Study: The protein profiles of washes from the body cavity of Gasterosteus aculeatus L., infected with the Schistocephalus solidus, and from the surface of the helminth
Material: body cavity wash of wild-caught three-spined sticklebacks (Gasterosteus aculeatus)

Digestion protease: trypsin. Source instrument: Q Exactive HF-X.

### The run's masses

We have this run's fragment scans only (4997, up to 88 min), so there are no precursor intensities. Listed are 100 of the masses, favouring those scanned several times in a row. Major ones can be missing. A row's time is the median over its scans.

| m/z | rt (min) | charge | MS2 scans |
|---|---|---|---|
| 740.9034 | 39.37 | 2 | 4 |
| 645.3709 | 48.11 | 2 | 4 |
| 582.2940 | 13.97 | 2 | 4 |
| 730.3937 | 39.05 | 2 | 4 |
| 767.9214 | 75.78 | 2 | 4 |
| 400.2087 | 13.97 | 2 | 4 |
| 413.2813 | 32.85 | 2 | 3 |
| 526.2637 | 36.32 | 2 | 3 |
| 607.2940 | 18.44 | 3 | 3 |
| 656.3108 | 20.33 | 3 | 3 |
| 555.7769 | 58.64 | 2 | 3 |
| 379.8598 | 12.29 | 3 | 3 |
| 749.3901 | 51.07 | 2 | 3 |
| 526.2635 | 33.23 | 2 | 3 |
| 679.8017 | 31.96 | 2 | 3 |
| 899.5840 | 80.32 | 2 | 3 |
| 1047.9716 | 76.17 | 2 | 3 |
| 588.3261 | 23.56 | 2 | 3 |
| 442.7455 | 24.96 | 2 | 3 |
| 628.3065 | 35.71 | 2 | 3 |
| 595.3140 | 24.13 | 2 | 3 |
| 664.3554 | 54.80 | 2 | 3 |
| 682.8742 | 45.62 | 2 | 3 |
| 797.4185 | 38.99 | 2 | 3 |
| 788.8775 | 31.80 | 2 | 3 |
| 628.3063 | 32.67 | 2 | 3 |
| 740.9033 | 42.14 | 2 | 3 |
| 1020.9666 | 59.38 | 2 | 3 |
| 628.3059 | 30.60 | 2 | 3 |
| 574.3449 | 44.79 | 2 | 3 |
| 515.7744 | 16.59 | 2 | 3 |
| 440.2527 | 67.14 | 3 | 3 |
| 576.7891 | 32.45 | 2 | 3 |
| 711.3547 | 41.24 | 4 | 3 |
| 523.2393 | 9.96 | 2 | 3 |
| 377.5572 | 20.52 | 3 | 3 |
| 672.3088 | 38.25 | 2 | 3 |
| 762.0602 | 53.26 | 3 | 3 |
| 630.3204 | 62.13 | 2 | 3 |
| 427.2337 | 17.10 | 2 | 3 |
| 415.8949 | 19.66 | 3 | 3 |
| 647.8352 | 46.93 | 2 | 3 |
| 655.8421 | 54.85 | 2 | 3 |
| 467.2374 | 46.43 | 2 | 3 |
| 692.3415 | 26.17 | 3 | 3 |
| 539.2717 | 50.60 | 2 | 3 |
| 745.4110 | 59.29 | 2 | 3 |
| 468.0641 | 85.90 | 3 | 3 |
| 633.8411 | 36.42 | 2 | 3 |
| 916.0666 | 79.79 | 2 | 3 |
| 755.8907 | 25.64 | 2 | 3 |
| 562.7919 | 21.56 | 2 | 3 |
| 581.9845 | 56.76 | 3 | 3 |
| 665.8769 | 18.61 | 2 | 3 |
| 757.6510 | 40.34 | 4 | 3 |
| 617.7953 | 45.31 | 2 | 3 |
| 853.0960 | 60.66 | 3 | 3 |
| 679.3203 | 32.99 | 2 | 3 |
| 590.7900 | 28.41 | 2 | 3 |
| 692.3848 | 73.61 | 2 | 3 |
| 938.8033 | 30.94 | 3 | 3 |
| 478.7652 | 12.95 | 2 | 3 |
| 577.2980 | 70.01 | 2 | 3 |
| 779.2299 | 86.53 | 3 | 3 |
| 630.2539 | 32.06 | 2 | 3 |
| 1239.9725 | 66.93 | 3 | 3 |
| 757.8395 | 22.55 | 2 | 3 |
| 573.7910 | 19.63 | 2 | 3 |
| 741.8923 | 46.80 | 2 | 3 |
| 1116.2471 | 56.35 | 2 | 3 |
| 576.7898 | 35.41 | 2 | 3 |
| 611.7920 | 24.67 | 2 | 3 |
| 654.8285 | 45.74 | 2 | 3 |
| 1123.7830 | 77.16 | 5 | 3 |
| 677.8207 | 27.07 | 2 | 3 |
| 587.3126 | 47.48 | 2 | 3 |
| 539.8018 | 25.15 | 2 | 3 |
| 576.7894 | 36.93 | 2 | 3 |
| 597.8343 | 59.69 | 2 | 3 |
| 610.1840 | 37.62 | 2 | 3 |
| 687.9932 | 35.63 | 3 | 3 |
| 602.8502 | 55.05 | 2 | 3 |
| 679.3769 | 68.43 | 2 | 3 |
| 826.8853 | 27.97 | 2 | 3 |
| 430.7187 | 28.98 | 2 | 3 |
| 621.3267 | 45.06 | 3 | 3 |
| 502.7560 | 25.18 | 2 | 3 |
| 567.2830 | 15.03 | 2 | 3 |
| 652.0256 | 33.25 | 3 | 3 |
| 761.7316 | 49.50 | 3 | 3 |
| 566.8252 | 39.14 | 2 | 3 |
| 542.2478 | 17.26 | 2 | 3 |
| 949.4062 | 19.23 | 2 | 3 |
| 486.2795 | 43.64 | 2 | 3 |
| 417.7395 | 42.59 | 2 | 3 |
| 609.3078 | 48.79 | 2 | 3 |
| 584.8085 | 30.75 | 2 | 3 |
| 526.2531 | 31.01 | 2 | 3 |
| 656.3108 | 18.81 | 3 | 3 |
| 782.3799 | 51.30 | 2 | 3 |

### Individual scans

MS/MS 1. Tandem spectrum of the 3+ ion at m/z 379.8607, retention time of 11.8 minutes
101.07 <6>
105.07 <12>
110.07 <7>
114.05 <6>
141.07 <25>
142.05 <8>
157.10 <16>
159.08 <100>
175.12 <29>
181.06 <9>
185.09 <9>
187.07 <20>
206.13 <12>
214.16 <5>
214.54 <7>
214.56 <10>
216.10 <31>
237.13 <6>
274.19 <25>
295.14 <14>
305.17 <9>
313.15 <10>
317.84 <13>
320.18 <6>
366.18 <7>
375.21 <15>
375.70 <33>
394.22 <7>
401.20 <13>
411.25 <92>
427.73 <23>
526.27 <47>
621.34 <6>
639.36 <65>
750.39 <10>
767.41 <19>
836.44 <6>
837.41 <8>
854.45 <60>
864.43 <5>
Possible sequences:
#1 DAPSQLDHVR	0.99
Source protein: Apolipoprotein A-Ib (G3NRN8)
Annotation: 101.07 Q immonium, 110.07 H immonium, 157.10 internal-PS-CO, 159.08 a2+, 175.12 y1+, 185.09 internal-PS, 187.07 b2+, 206.13 y3++, 216.10 internal-SQ, 237.13 internal-HV, 274.19 y2+, 295.14 internal-PSQ-H2O, 313.15 internal-PSQ, 317.84 y8+++, 320.18 y5++, 366.18 internal-LDH, 375.21 y6-H2O++, 375.70 y6-NH3++, 394.22 y3-NH3+, 411.25 y3+, 427.73 y7++, 526.27 y4+, 621.34 y5-H2O+, 639.36 y5+, 750.39 y6-NH3+, 767.41 y6+, 836.44 y7-H2O+, 837.41 y7-NH3+, 854.45 y7+

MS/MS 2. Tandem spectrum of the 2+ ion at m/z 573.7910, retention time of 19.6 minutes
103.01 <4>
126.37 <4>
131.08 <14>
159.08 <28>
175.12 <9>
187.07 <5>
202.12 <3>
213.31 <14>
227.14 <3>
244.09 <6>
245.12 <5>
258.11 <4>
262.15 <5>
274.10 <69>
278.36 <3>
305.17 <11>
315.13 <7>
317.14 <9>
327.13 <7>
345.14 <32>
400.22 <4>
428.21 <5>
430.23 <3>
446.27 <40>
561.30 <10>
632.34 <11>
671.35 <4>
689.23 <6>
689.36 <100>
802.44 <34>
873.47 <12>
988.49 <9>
Possible sequences:
#1 SADAIGADALSR	0.99
Source protein: Hemoglobin, alpha embryonic 5 (G3PNE8) (or a close relative)
Annotation: 131.08 a2+, 159.08 b2+, 175.12 y1+, 187.07 internal-AD, 244.09 internal-GAD, 245.12 y2-NH3+, 258.11 internal-ADA, 262.15 y2+, 274.10 b3+, 315.13 internal-GADA, 317.14 a4+, 327.13 b4-H2O+, 345.14 b4+, 446.27 y4+, 561.30 y5+, 632.34 y6+, 671.35 y7-H2O+, 689.36 y7+, 802.44 y8+, 873.47 y9+

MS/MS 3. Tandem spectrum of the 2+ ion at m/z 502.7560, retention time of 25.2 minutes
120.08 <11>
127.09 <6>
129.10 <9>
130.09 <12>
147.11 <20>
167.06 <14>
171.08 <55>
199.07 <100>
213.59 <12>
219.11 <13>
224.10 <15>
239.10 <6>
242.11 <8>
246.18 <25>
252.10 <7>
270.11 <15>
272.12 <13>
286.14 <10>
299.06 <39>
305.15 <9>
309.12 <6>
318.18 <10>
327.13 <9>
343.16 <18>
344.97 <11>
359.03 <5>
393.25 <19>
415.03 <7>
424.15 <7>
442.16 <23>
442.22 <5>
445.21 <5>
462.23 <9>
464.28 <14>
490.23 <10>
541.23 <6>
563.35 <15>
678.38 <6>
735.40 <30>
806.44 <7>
Possible sequences:
#1 (+26.02)-DGAGDVAFVK	0.90
Source protein: Serotransferrin (G3PK20)
Annotation: 120.08 F immonium, 129.10 y1-H2O+, 130.09 y1-NH3+, 147.11 y1+, 171.08 a2+, 199.07 b2+, 219.11 internal-AF, 242.11 a3+, 246.18 y2+, 252.10 b3-H2O+, 270.11 b3+, 272.12 internal-GDV, 286.14 internal-DVA, 309.12 b4-H2O+, 318.18 internal-VAF, 327.13 b4+, 343.16 internal-AGDV, 393.25 y3+, 424.15 b5-H2O+, 442.16 b5+, 464.28 y4+, 541.23 b6+, 563.35 y5+, 678.38 y6+, 735.40 y7+, 806.44 y8+

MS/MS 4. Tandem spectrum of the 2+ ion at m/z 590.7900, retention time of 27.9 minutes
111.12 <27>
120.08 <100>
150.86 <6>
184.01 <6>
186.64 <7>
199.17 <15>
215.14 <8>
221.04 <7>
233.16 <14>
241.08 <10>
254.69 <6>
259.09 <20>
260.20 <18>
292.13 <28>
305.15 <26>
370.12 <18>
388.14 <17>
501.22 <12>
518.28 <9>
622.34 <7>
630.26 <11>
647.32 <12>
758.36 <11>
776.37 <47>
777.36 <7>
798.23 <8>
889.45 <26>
Possible sequences:
#1 SGFIEEEELK	0.99
Source protein: Parvalbumin (A0AAQ4S5Y2)
Annotation: 120.08 F immonium, 241.08 internal-EE-H2O, 259.09 internal-EE, 260.20 y2+, 292.13 b3+, 370.12 internal-EEE-H2O, 388.14 internal-EEE, 501.22 internal-IEEE, 518.28 y4+, 647.32 y5+, 758.36 y6-H2O+, 776.37 y6+, 889.45 y7+

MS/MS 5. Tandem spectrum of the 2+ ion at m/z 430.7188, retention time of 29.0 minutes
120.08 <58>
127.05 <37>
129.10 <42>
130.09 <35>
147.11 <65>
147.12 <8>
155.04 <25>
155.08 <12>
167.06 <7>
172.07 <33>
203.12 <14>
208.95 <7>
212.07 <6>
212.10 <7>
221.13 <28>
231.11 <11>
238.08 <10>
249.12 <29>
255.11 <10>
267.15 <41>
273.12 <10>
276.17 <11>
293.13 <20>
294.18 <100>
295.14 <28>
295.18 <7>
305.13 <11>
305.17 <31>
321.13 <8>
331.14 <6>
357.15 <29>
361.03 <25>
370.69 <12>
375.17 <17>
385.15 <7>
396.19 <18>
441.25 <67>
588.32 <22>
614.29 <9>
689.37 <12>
Possible sequences:
#1 GNTFFFK	0.98
Source protein: Hemopexin (A0AAQ4R1D3)
Annotation: 120.08 F immonium, 129.10 y1-H2O+, 130.09 y1-NH3+, 147.11 y1+, 155.04 b2-NH3+, 172.07 b2+, 221.13 internal-TF-CO, 231.11 internal-TF-H2O, 249.12 internal-TF, 255.11 b3-H2O+, 267.15 internal-FF-CO, 273.12 b3+, 276.17 y2-H2O+, 294.18 y2+, 295.14 internal-FF, 396.19 internal-TFF, 441.25 y3+, 588.32 y4+, 689.37 y5+

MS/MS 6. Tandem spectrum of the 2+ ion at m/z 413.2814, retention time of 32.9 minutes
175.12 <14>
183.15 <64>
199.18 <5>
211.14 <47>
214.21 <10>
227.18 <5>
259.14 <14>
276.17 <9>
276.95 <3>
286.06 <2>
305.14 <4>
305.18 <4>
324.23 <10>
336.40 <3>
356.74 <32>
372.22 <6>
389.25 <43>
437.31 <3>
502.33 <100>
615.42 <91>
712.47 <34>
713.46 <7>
Possible sequences:
#1 LPLILTR	0.50
#2 LPLIITR	0.50
The I/L forms fit the peaks equally well.
Source protein: Cystatin kininogen-type domain-containing protein (G3NS23)
Annotation (first sequence): 175.12 y1+, 183.15 a2+, 199.18 internal-LI-CO, 211.14 b2+, 227.18 internal-LI, 259.14 y2-NH3+, 276.17 y2+, 324.23 b3+, 356.74 y6++, 372.22 y3-NH3+, 389.25 y3+, 437.31 b4+, 502.33 y4+, 615.42 y5+, 712.47 y6+

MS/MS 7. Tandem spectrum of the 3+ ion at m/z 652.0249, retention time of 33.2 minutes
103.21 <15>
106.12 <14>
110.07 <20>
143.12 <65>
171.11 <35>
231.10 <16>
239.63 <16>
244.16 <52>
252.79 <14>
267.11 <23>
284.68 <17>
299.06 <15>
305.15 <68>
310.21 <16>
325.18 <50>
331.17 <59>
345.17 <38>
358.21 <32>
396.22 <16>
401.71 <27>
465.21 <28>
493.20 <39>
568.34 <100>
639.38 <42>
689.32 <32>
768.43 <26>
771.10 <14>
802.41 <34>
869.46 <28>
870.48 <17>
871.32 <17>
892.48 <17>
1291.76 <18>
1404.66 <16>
Possible sequences:
#1 VAPEEHPVLLTEAPLNPK	0.90
Source protein: Uncharacterized protein (A0AAQ4RG09)
Annotation: 110.07 H immonium, 143.12 a2+, 171.11 b2+, 231.10 internal-TE, 244.16 y2+, 267.11 internal-EH, 284.68 y5++, 310.21 internal-PVL, 325.18 internal-PLN, 358.21 y3+, 396.22 internal-APLN, 493.20 internal-PEEH, 568.34 y5+, 639.38 y6+, 689.32 internal-PEEHPV, 768.43 y7+, 869.46 y8+, 892.48 y16++, 1291.76 y12+

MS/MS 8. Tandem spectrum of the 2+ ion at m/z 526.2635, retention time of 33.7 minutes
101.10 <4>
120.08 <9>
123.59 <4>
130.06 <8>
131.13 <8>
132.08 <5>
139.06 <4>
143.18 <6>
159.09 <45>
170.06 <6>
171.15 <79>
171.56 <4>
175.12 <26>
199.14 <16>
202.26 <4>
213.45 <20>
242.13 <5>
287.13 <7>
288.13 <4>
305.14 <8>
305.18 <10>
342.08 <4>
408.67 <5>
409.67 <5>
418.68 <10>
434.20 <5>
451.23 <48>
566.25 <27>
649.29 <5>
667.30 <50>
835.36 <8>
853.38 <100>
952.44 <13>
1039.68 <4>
Possible sequences:
#1 VVWTDFER	0.99
Source protein: Globin domain-containing protein (G3PL66)
Annotation: 120.08 F immonium, 159.09 W immonium, 171.15 a2+, 175.12 y1+, 199.14 b2+, 287.13 y2-NH3+, 288.13 internal-WT, 418.68 y6-NH3++, 434.20 y3-NH3+, 451.23 y3+, 566.25 y4+, 649.29 y5-H2O+, 667.30 y5+, 835.36 y6-H2O+, 853.38 y6+, 952.44 y7+

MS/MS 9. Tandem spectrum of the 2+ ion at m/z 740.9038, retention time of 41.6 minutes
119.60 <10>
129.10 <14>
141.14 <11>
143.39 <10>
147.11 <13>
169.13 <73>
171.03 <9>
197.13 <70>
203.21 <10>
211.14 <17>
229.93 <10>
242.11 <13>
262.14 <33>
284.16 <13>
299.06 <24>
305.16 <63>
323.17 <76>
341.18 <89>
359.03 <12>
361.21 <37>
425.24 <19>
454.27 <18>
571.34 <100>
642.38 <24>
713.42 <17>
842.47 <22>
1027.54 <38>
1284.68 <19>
Possible sequences:
#1 (+26.02)-VASGLGQEAAPLVDK	0.90
Source protein: Apolipoprotein A-II (A0AAQ4Q1C4)
Annotation: 129.10 y1-H2O+, 147.11 y1+, 169.13 a2+, 197.13 b2+, 211.14 internal-PL, 262.14 y2+, 284.16 b3+, 323.17 b4-H2O+, 341.18 b4+, 361.21 y3+, 425.24 internal-PLVD, 454.27 b5+, 571.34 y5+, 642.38 y6+, 713.42 y7+, 842.47 y8+, 1027.54 y10+, 1284.68 y13+

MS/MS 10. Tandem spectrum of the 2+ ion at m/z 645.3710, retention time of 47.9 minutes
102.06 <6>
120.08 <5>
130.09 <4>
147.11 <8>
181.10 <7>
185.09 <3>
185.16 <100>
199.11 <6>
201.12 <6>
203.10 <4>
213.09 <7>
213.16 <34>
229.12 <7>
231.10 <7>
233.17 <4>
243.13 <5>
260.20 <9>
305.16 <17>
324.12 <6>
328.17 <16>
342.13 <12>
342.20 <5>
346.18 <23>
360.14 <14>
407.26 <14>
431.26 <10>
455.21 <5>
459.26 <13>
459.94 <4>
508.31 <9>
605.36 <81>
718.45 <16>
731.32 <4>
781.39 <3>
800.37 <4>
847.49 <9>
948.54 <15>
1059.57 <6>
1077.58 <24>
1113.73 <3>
Possible sequences:
#1 LVETELPTFLK	0.99
Source protein: S100 calcium binding protein A10b (A0AAQ4SA75)
Annotation: 102.06 E immonium, 120.08 F immonium, 130.09 y1-NH3+, 147.11 y1+, 181.10 internal-PT-H2O, 185.16 a2+, 199.11 internal-PT, 201.12 internal-VE-CO, 203.10 internal-ET-CO, 213.09 internal-ET-H2O, 213.16 b2+, 229.12 internal-VE, 231.10 internal-ET, 243.13 internal-EL, 260.20 y2+, 328.17 internal-PTF-H2O, 342.13 internal-ETE-H2O, 342.20 b3+, 346.18 internal-PTF, 360.14 internal-ETE, 407.26 y3+, 459.26 internal-LPTF, 508.31 y4+, 605.36 y5+, 718.45 y6+, 847.49 y7+, 948.54 y8+, 1059.57 y9-H2O+, 1077.58 y9+

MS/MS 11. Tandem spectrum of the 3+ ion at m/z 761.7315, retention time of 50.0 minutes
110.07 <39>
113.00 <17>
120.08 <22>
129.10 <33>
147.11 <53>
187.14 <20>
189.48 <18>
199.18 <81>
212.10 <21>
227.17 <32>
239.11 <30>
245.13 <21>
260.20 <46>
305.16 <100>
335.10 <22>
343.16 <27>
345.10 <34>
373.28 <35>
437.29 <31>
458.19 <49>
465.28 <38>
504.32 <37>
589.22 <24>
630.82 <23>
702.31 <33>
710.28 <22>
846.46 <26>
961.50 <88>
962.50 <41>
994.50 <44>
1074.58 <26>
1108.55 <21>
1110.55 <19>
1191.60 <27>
Possible sequences:
#1 IITHPNFNGNTLDNDIMLIK	0.99
Source protein: Trypsin (P00761, Sus scrofa), a common contaminant
Annotation: 110.07 H immonium, 120.08 F immonium, 129.10 y1-H2O+, 147.11 y1+, 187.14 y3++, 199.18 a2+, 212.10 internal-PN, 227.17 b2+, 239.11 internal-TH, 245.13 internal-IM, 260.20 y2+, 343.16 internal-LDN, 345.10 internal-DND, 373.28 y3+, 437.29 a4+, 458.19 internal-LDND, 465.28 b4+, 504.32 y4+, 846.46 y7+, 961.50 y8+, 994.50 b9+, 1074.58 y9+, 1108.55 b10+, 1191.60 b11-H2O+

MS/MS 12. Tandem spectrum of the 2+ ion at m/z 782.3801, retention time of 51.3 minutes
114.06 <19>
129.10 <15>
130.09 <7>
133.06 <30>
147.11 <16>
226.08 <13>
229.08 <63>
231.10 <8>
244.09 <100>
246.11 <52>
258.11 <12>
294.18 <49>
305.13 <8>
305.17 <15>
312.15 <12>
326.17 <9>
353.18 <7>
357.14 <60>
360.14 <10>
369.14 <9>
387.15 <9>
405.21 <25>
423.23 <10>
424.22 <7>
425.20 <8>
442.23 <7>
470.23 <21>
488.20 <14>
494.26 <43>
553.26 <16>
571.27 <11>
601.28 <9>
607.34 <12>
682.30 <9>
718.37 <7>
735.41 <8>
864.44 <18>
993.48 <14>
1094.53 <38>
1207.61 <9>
Possible sequences:
#1 (+42.01)-ADQLTEEQIAEFK	0.99
Source protein: EF-hand domain-containing protein (A0AAQ4PLJ2)
Annotation: 114.06 b1+, 129.10 y1-H2O+, 130.09 y1-NH3+, 147.11 y1+, 229.08 b2+, 231.10 internal-TE, 244.09 internal-DQ, 258.11 internal-EQ, 294.18 y2+, 357.14 b3+, 360.14 internal-TEE, 369.14 internal-EEQ-H2O, 387.15 internal-EEQ, 405.21 y3-H2O+, 423.23 y3+, 442.23 a4+, 470.23 b4+, 488.20 internal-TEEQ, 494.26 y4+, 553.26 b5-H2O+, 571.27 b5+, 607.34 y5+, 682.30 b6-H2O+, 718.37 y6-NH3+, 735.41 y6+, 864.44 y7+, 993.48 y8+, 1094.53 y9+, 1207.61 y10+

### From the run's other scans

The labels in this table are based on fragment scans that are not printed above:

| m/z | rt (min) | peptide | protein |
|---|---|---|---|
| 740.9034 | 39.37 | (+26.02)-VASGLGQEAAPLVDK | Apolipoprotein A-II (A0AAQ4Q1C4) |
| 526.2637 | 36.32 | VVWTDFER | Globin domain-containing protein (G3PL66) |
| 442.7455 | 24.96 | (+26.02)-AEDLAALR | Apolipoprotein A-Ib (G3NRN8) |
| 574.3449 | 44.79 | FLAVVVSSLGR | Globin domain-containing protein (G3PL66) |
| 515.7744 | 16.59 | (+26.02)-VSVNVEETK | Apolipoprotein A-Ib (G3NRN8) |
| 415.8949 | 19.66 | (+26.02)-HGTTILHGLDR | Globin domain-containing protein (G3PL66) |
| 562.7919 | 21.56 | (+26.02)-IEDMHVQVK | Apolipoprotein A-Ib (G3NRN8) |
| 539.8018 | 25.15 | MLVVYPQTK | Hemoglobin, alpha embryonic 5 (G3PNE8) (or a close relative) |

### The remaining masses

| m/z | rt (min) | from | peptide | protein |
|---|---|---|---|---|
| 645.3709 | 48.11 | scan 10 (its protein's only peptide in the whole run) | LVETELPTFLK | S100 calcium binding protein A10b (A0AAQ4SA75) (rests on one peptide) |
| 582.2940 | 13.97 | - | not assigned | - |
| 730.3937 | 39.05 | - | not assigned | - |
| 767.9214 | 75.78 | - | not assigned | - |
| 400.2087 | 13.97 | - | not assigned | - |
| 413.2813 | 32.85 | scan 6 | LPLILTR (I or L uncertain) | Cystatin kininogen-type domain-containing protein (G3NS23) |
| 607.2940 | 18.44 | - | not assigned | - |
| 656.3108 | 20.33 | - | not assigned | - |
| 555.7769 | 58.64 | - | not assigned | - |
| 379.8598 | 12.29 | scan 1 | DAPSQLDHVR | Apolipoprotein A-Ib (G3NRN8) |
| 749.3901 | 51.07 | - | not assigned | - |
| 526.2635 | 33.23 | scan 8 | VVWTDFER | Globin domain-containing protein (G3PL66) |
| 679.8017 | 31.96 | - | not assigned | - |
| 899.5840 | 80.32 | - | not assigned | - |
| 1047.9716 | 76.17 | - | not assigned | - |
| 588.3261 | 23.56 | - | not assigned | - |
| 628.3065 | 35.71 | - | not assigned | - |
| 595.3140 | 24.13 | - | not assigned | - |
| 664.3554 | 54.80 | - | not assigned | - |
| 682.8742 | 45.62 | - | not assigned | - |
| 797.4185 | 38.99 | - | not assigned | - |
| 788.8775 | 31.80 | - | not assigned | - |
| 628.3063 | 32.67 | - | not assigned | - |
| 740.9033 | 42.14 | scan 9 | (+26.02)-VASGLGQEAAPLVDK | Apolipoprotein A-II (A0AAQ4Q1C4) |
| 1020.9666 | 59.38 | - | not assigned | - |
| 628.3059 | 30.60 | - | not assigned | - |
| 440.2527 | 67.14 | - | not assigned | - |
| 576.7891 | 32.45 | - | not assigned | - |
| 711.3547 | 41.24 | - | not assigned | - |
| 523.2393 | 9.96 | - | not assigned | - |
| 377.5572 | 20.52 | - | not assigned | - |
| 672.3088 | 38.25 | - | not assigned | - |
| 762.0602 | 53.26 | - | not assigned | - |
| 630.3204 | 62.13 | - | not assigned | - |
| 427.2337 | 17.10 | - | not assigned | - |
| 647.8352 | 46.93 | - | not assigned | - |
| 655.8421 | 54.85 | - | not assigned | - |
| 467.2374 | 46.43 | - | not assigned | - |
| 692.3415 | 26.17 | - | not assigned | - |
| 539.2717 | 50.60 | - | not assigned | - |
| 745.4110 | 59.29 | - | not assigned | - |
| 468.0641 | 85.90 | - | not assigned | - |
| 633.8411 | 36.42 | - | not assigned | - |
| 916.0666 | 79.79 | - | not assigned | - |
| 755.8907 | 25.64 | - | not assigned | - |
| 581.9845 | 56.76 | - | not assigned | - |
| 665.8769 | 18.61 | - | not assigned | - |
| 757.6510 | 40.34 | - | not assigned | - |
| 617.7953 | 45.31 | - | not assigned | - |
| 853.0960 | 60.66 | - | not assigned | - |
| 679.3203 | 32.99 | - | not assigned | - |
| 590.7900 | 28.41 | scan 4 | SGFIEEEELK | Parvalbumin (A0AAQ4S5Y2) |
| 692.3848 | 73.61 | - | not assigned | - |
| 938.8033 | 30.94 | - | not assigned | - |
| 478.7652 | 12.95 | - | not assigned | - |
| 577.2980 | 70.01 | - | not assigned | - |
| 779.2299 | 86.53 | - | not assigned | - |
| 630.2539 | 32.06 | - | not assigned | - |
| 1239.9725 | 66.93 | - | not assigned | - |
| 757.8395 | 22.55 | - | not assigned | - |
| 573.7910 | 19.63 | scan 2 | SADAIGADALSR | Hemoglobin, alpha embryonic 5 (G3PNE8) (or a close relative) |
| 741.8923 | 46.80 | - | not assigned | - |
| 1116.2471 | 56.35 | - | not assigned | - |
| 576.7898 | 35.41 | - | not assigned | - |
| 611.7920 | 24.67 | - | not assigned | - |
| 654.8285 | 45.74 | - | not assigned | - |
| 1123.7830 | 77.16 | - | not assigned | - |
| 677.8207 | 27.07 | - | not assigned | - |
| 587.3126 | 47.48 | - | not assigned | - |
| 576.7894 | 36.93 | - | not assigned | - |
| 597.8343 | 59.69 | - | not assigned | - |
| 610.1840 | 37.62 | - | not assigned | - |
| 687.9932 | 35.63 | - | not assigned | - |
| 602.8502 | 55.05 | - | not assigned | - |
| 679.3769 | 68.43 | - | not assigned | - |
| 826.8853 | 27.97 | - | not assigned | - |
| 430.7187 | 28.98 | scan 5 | GNTFFFK | Hemopexin (A0AAQ4R1D3) |
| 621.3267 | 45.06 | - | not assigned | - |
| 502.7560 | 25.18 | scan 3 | (+26.02)-DGAGDVAFVK | Serotransferrin (G3PK20) |
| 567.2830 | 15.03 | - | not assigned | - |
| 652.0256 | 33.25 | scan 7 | VAPEEHPVLLTEAPLNPK | Uncharacterized protein (A0AAQ4RG09) |
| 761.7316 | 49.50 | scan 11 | IITHPNFNGNTLDNDIMLIK | Trypsin (P00761) of Sus scrofa, a contaminant |
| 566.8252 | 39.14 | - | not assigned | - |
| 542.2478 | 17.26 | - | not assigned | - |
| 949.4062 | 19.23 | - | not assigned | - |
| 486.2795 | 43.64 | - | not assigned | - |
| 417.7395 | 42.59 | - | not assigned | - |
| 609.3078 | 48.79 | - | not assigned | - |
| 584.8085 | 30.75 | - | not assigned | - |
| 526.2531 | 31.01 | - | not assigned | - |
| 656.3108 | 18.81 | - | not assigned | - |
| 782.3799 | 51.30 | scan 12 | (+42.01)-ADQLTEEQIAEFK | EF-hand domain-containing protein (A0AAQ4PLJ2) |

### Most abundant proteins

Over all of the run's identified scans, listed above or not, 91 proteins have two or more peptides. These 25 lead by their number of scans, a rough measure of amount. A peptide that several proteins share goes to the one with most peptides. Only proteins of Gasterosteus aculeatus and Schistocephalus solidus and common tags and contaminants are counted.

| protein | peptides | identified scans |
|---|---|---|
| Apolipoprotein A-Ib (G3NRN8) | 18 | 202 |
| Apolipoprotein A-II (A0AAQ4Q1C4) | 11 | 94 |
| Serotransferrin (G3PK20) | 30 | 79 |
| Parvalbumin (A0AAQ4REU9) | 4 | 68 |
| Globin domain-containing protein (G3PL66) | 11 | 51 |
| Complement component c3a, duplicate 5 (A0AAQ4NZL0) | 42 | 50 |
| Parvalbumin (A0AAQ4S5Y2) | 6 | 40 |
| Hemopexin (A0AAQ4R1D3) | 14 | 32 |
| creatine kinase (G3PFW1) | 15 | 28 |
| Parvalbumin (G3P4E3) | 3 | 28 |
| Cystatin domain-containing protein (A0AAQ4PPN2) | 8 | 27 |
| Hemoglobin, alpha embryonic 5 (G3PNE8) | 6 | 26 |
| Cystatin fetuin-B-type domain-containing protein (A0AAQ4NSP6) | 11 | 23 |
| Cystatin kininogen-type domain-containing protein (G3NS23) | 7 | 23 |
| Trypsin (P00761, Sus scrofa), a common contaminant | 4 | 19 |
| Cystatin fetuin-A-type domain-containing protein (G3PUE6) | 5 | 18 |
| Serpin peptidase inhibitor, clade A (alpha-1 antiproteinase, antitrypsin), member 1 (G3NMQ1) | 6 | 13 |
| trypsin (G3NHR1) | 9 | 12 |
| Protein S100 (A0AAQ4PGG8) | 2 | 12 |
| Alpha-2-macroglobulin-like (G3NMY8) | 10 | 11 |
| Uncharacterized protein (G3P625) | 5 | 11 |
| Uncharacterized protein (A0AAQ4RG09) | 8 | 10 |
| Apple domain-containing protein (G3NX96) | 8 | 10 |
| Globin domain-containing protein (A0AAQ4QMF8) | 5 | 10 |
| Apolipoprotein A-IV (A0AAQ4P641) | 8 | 9 |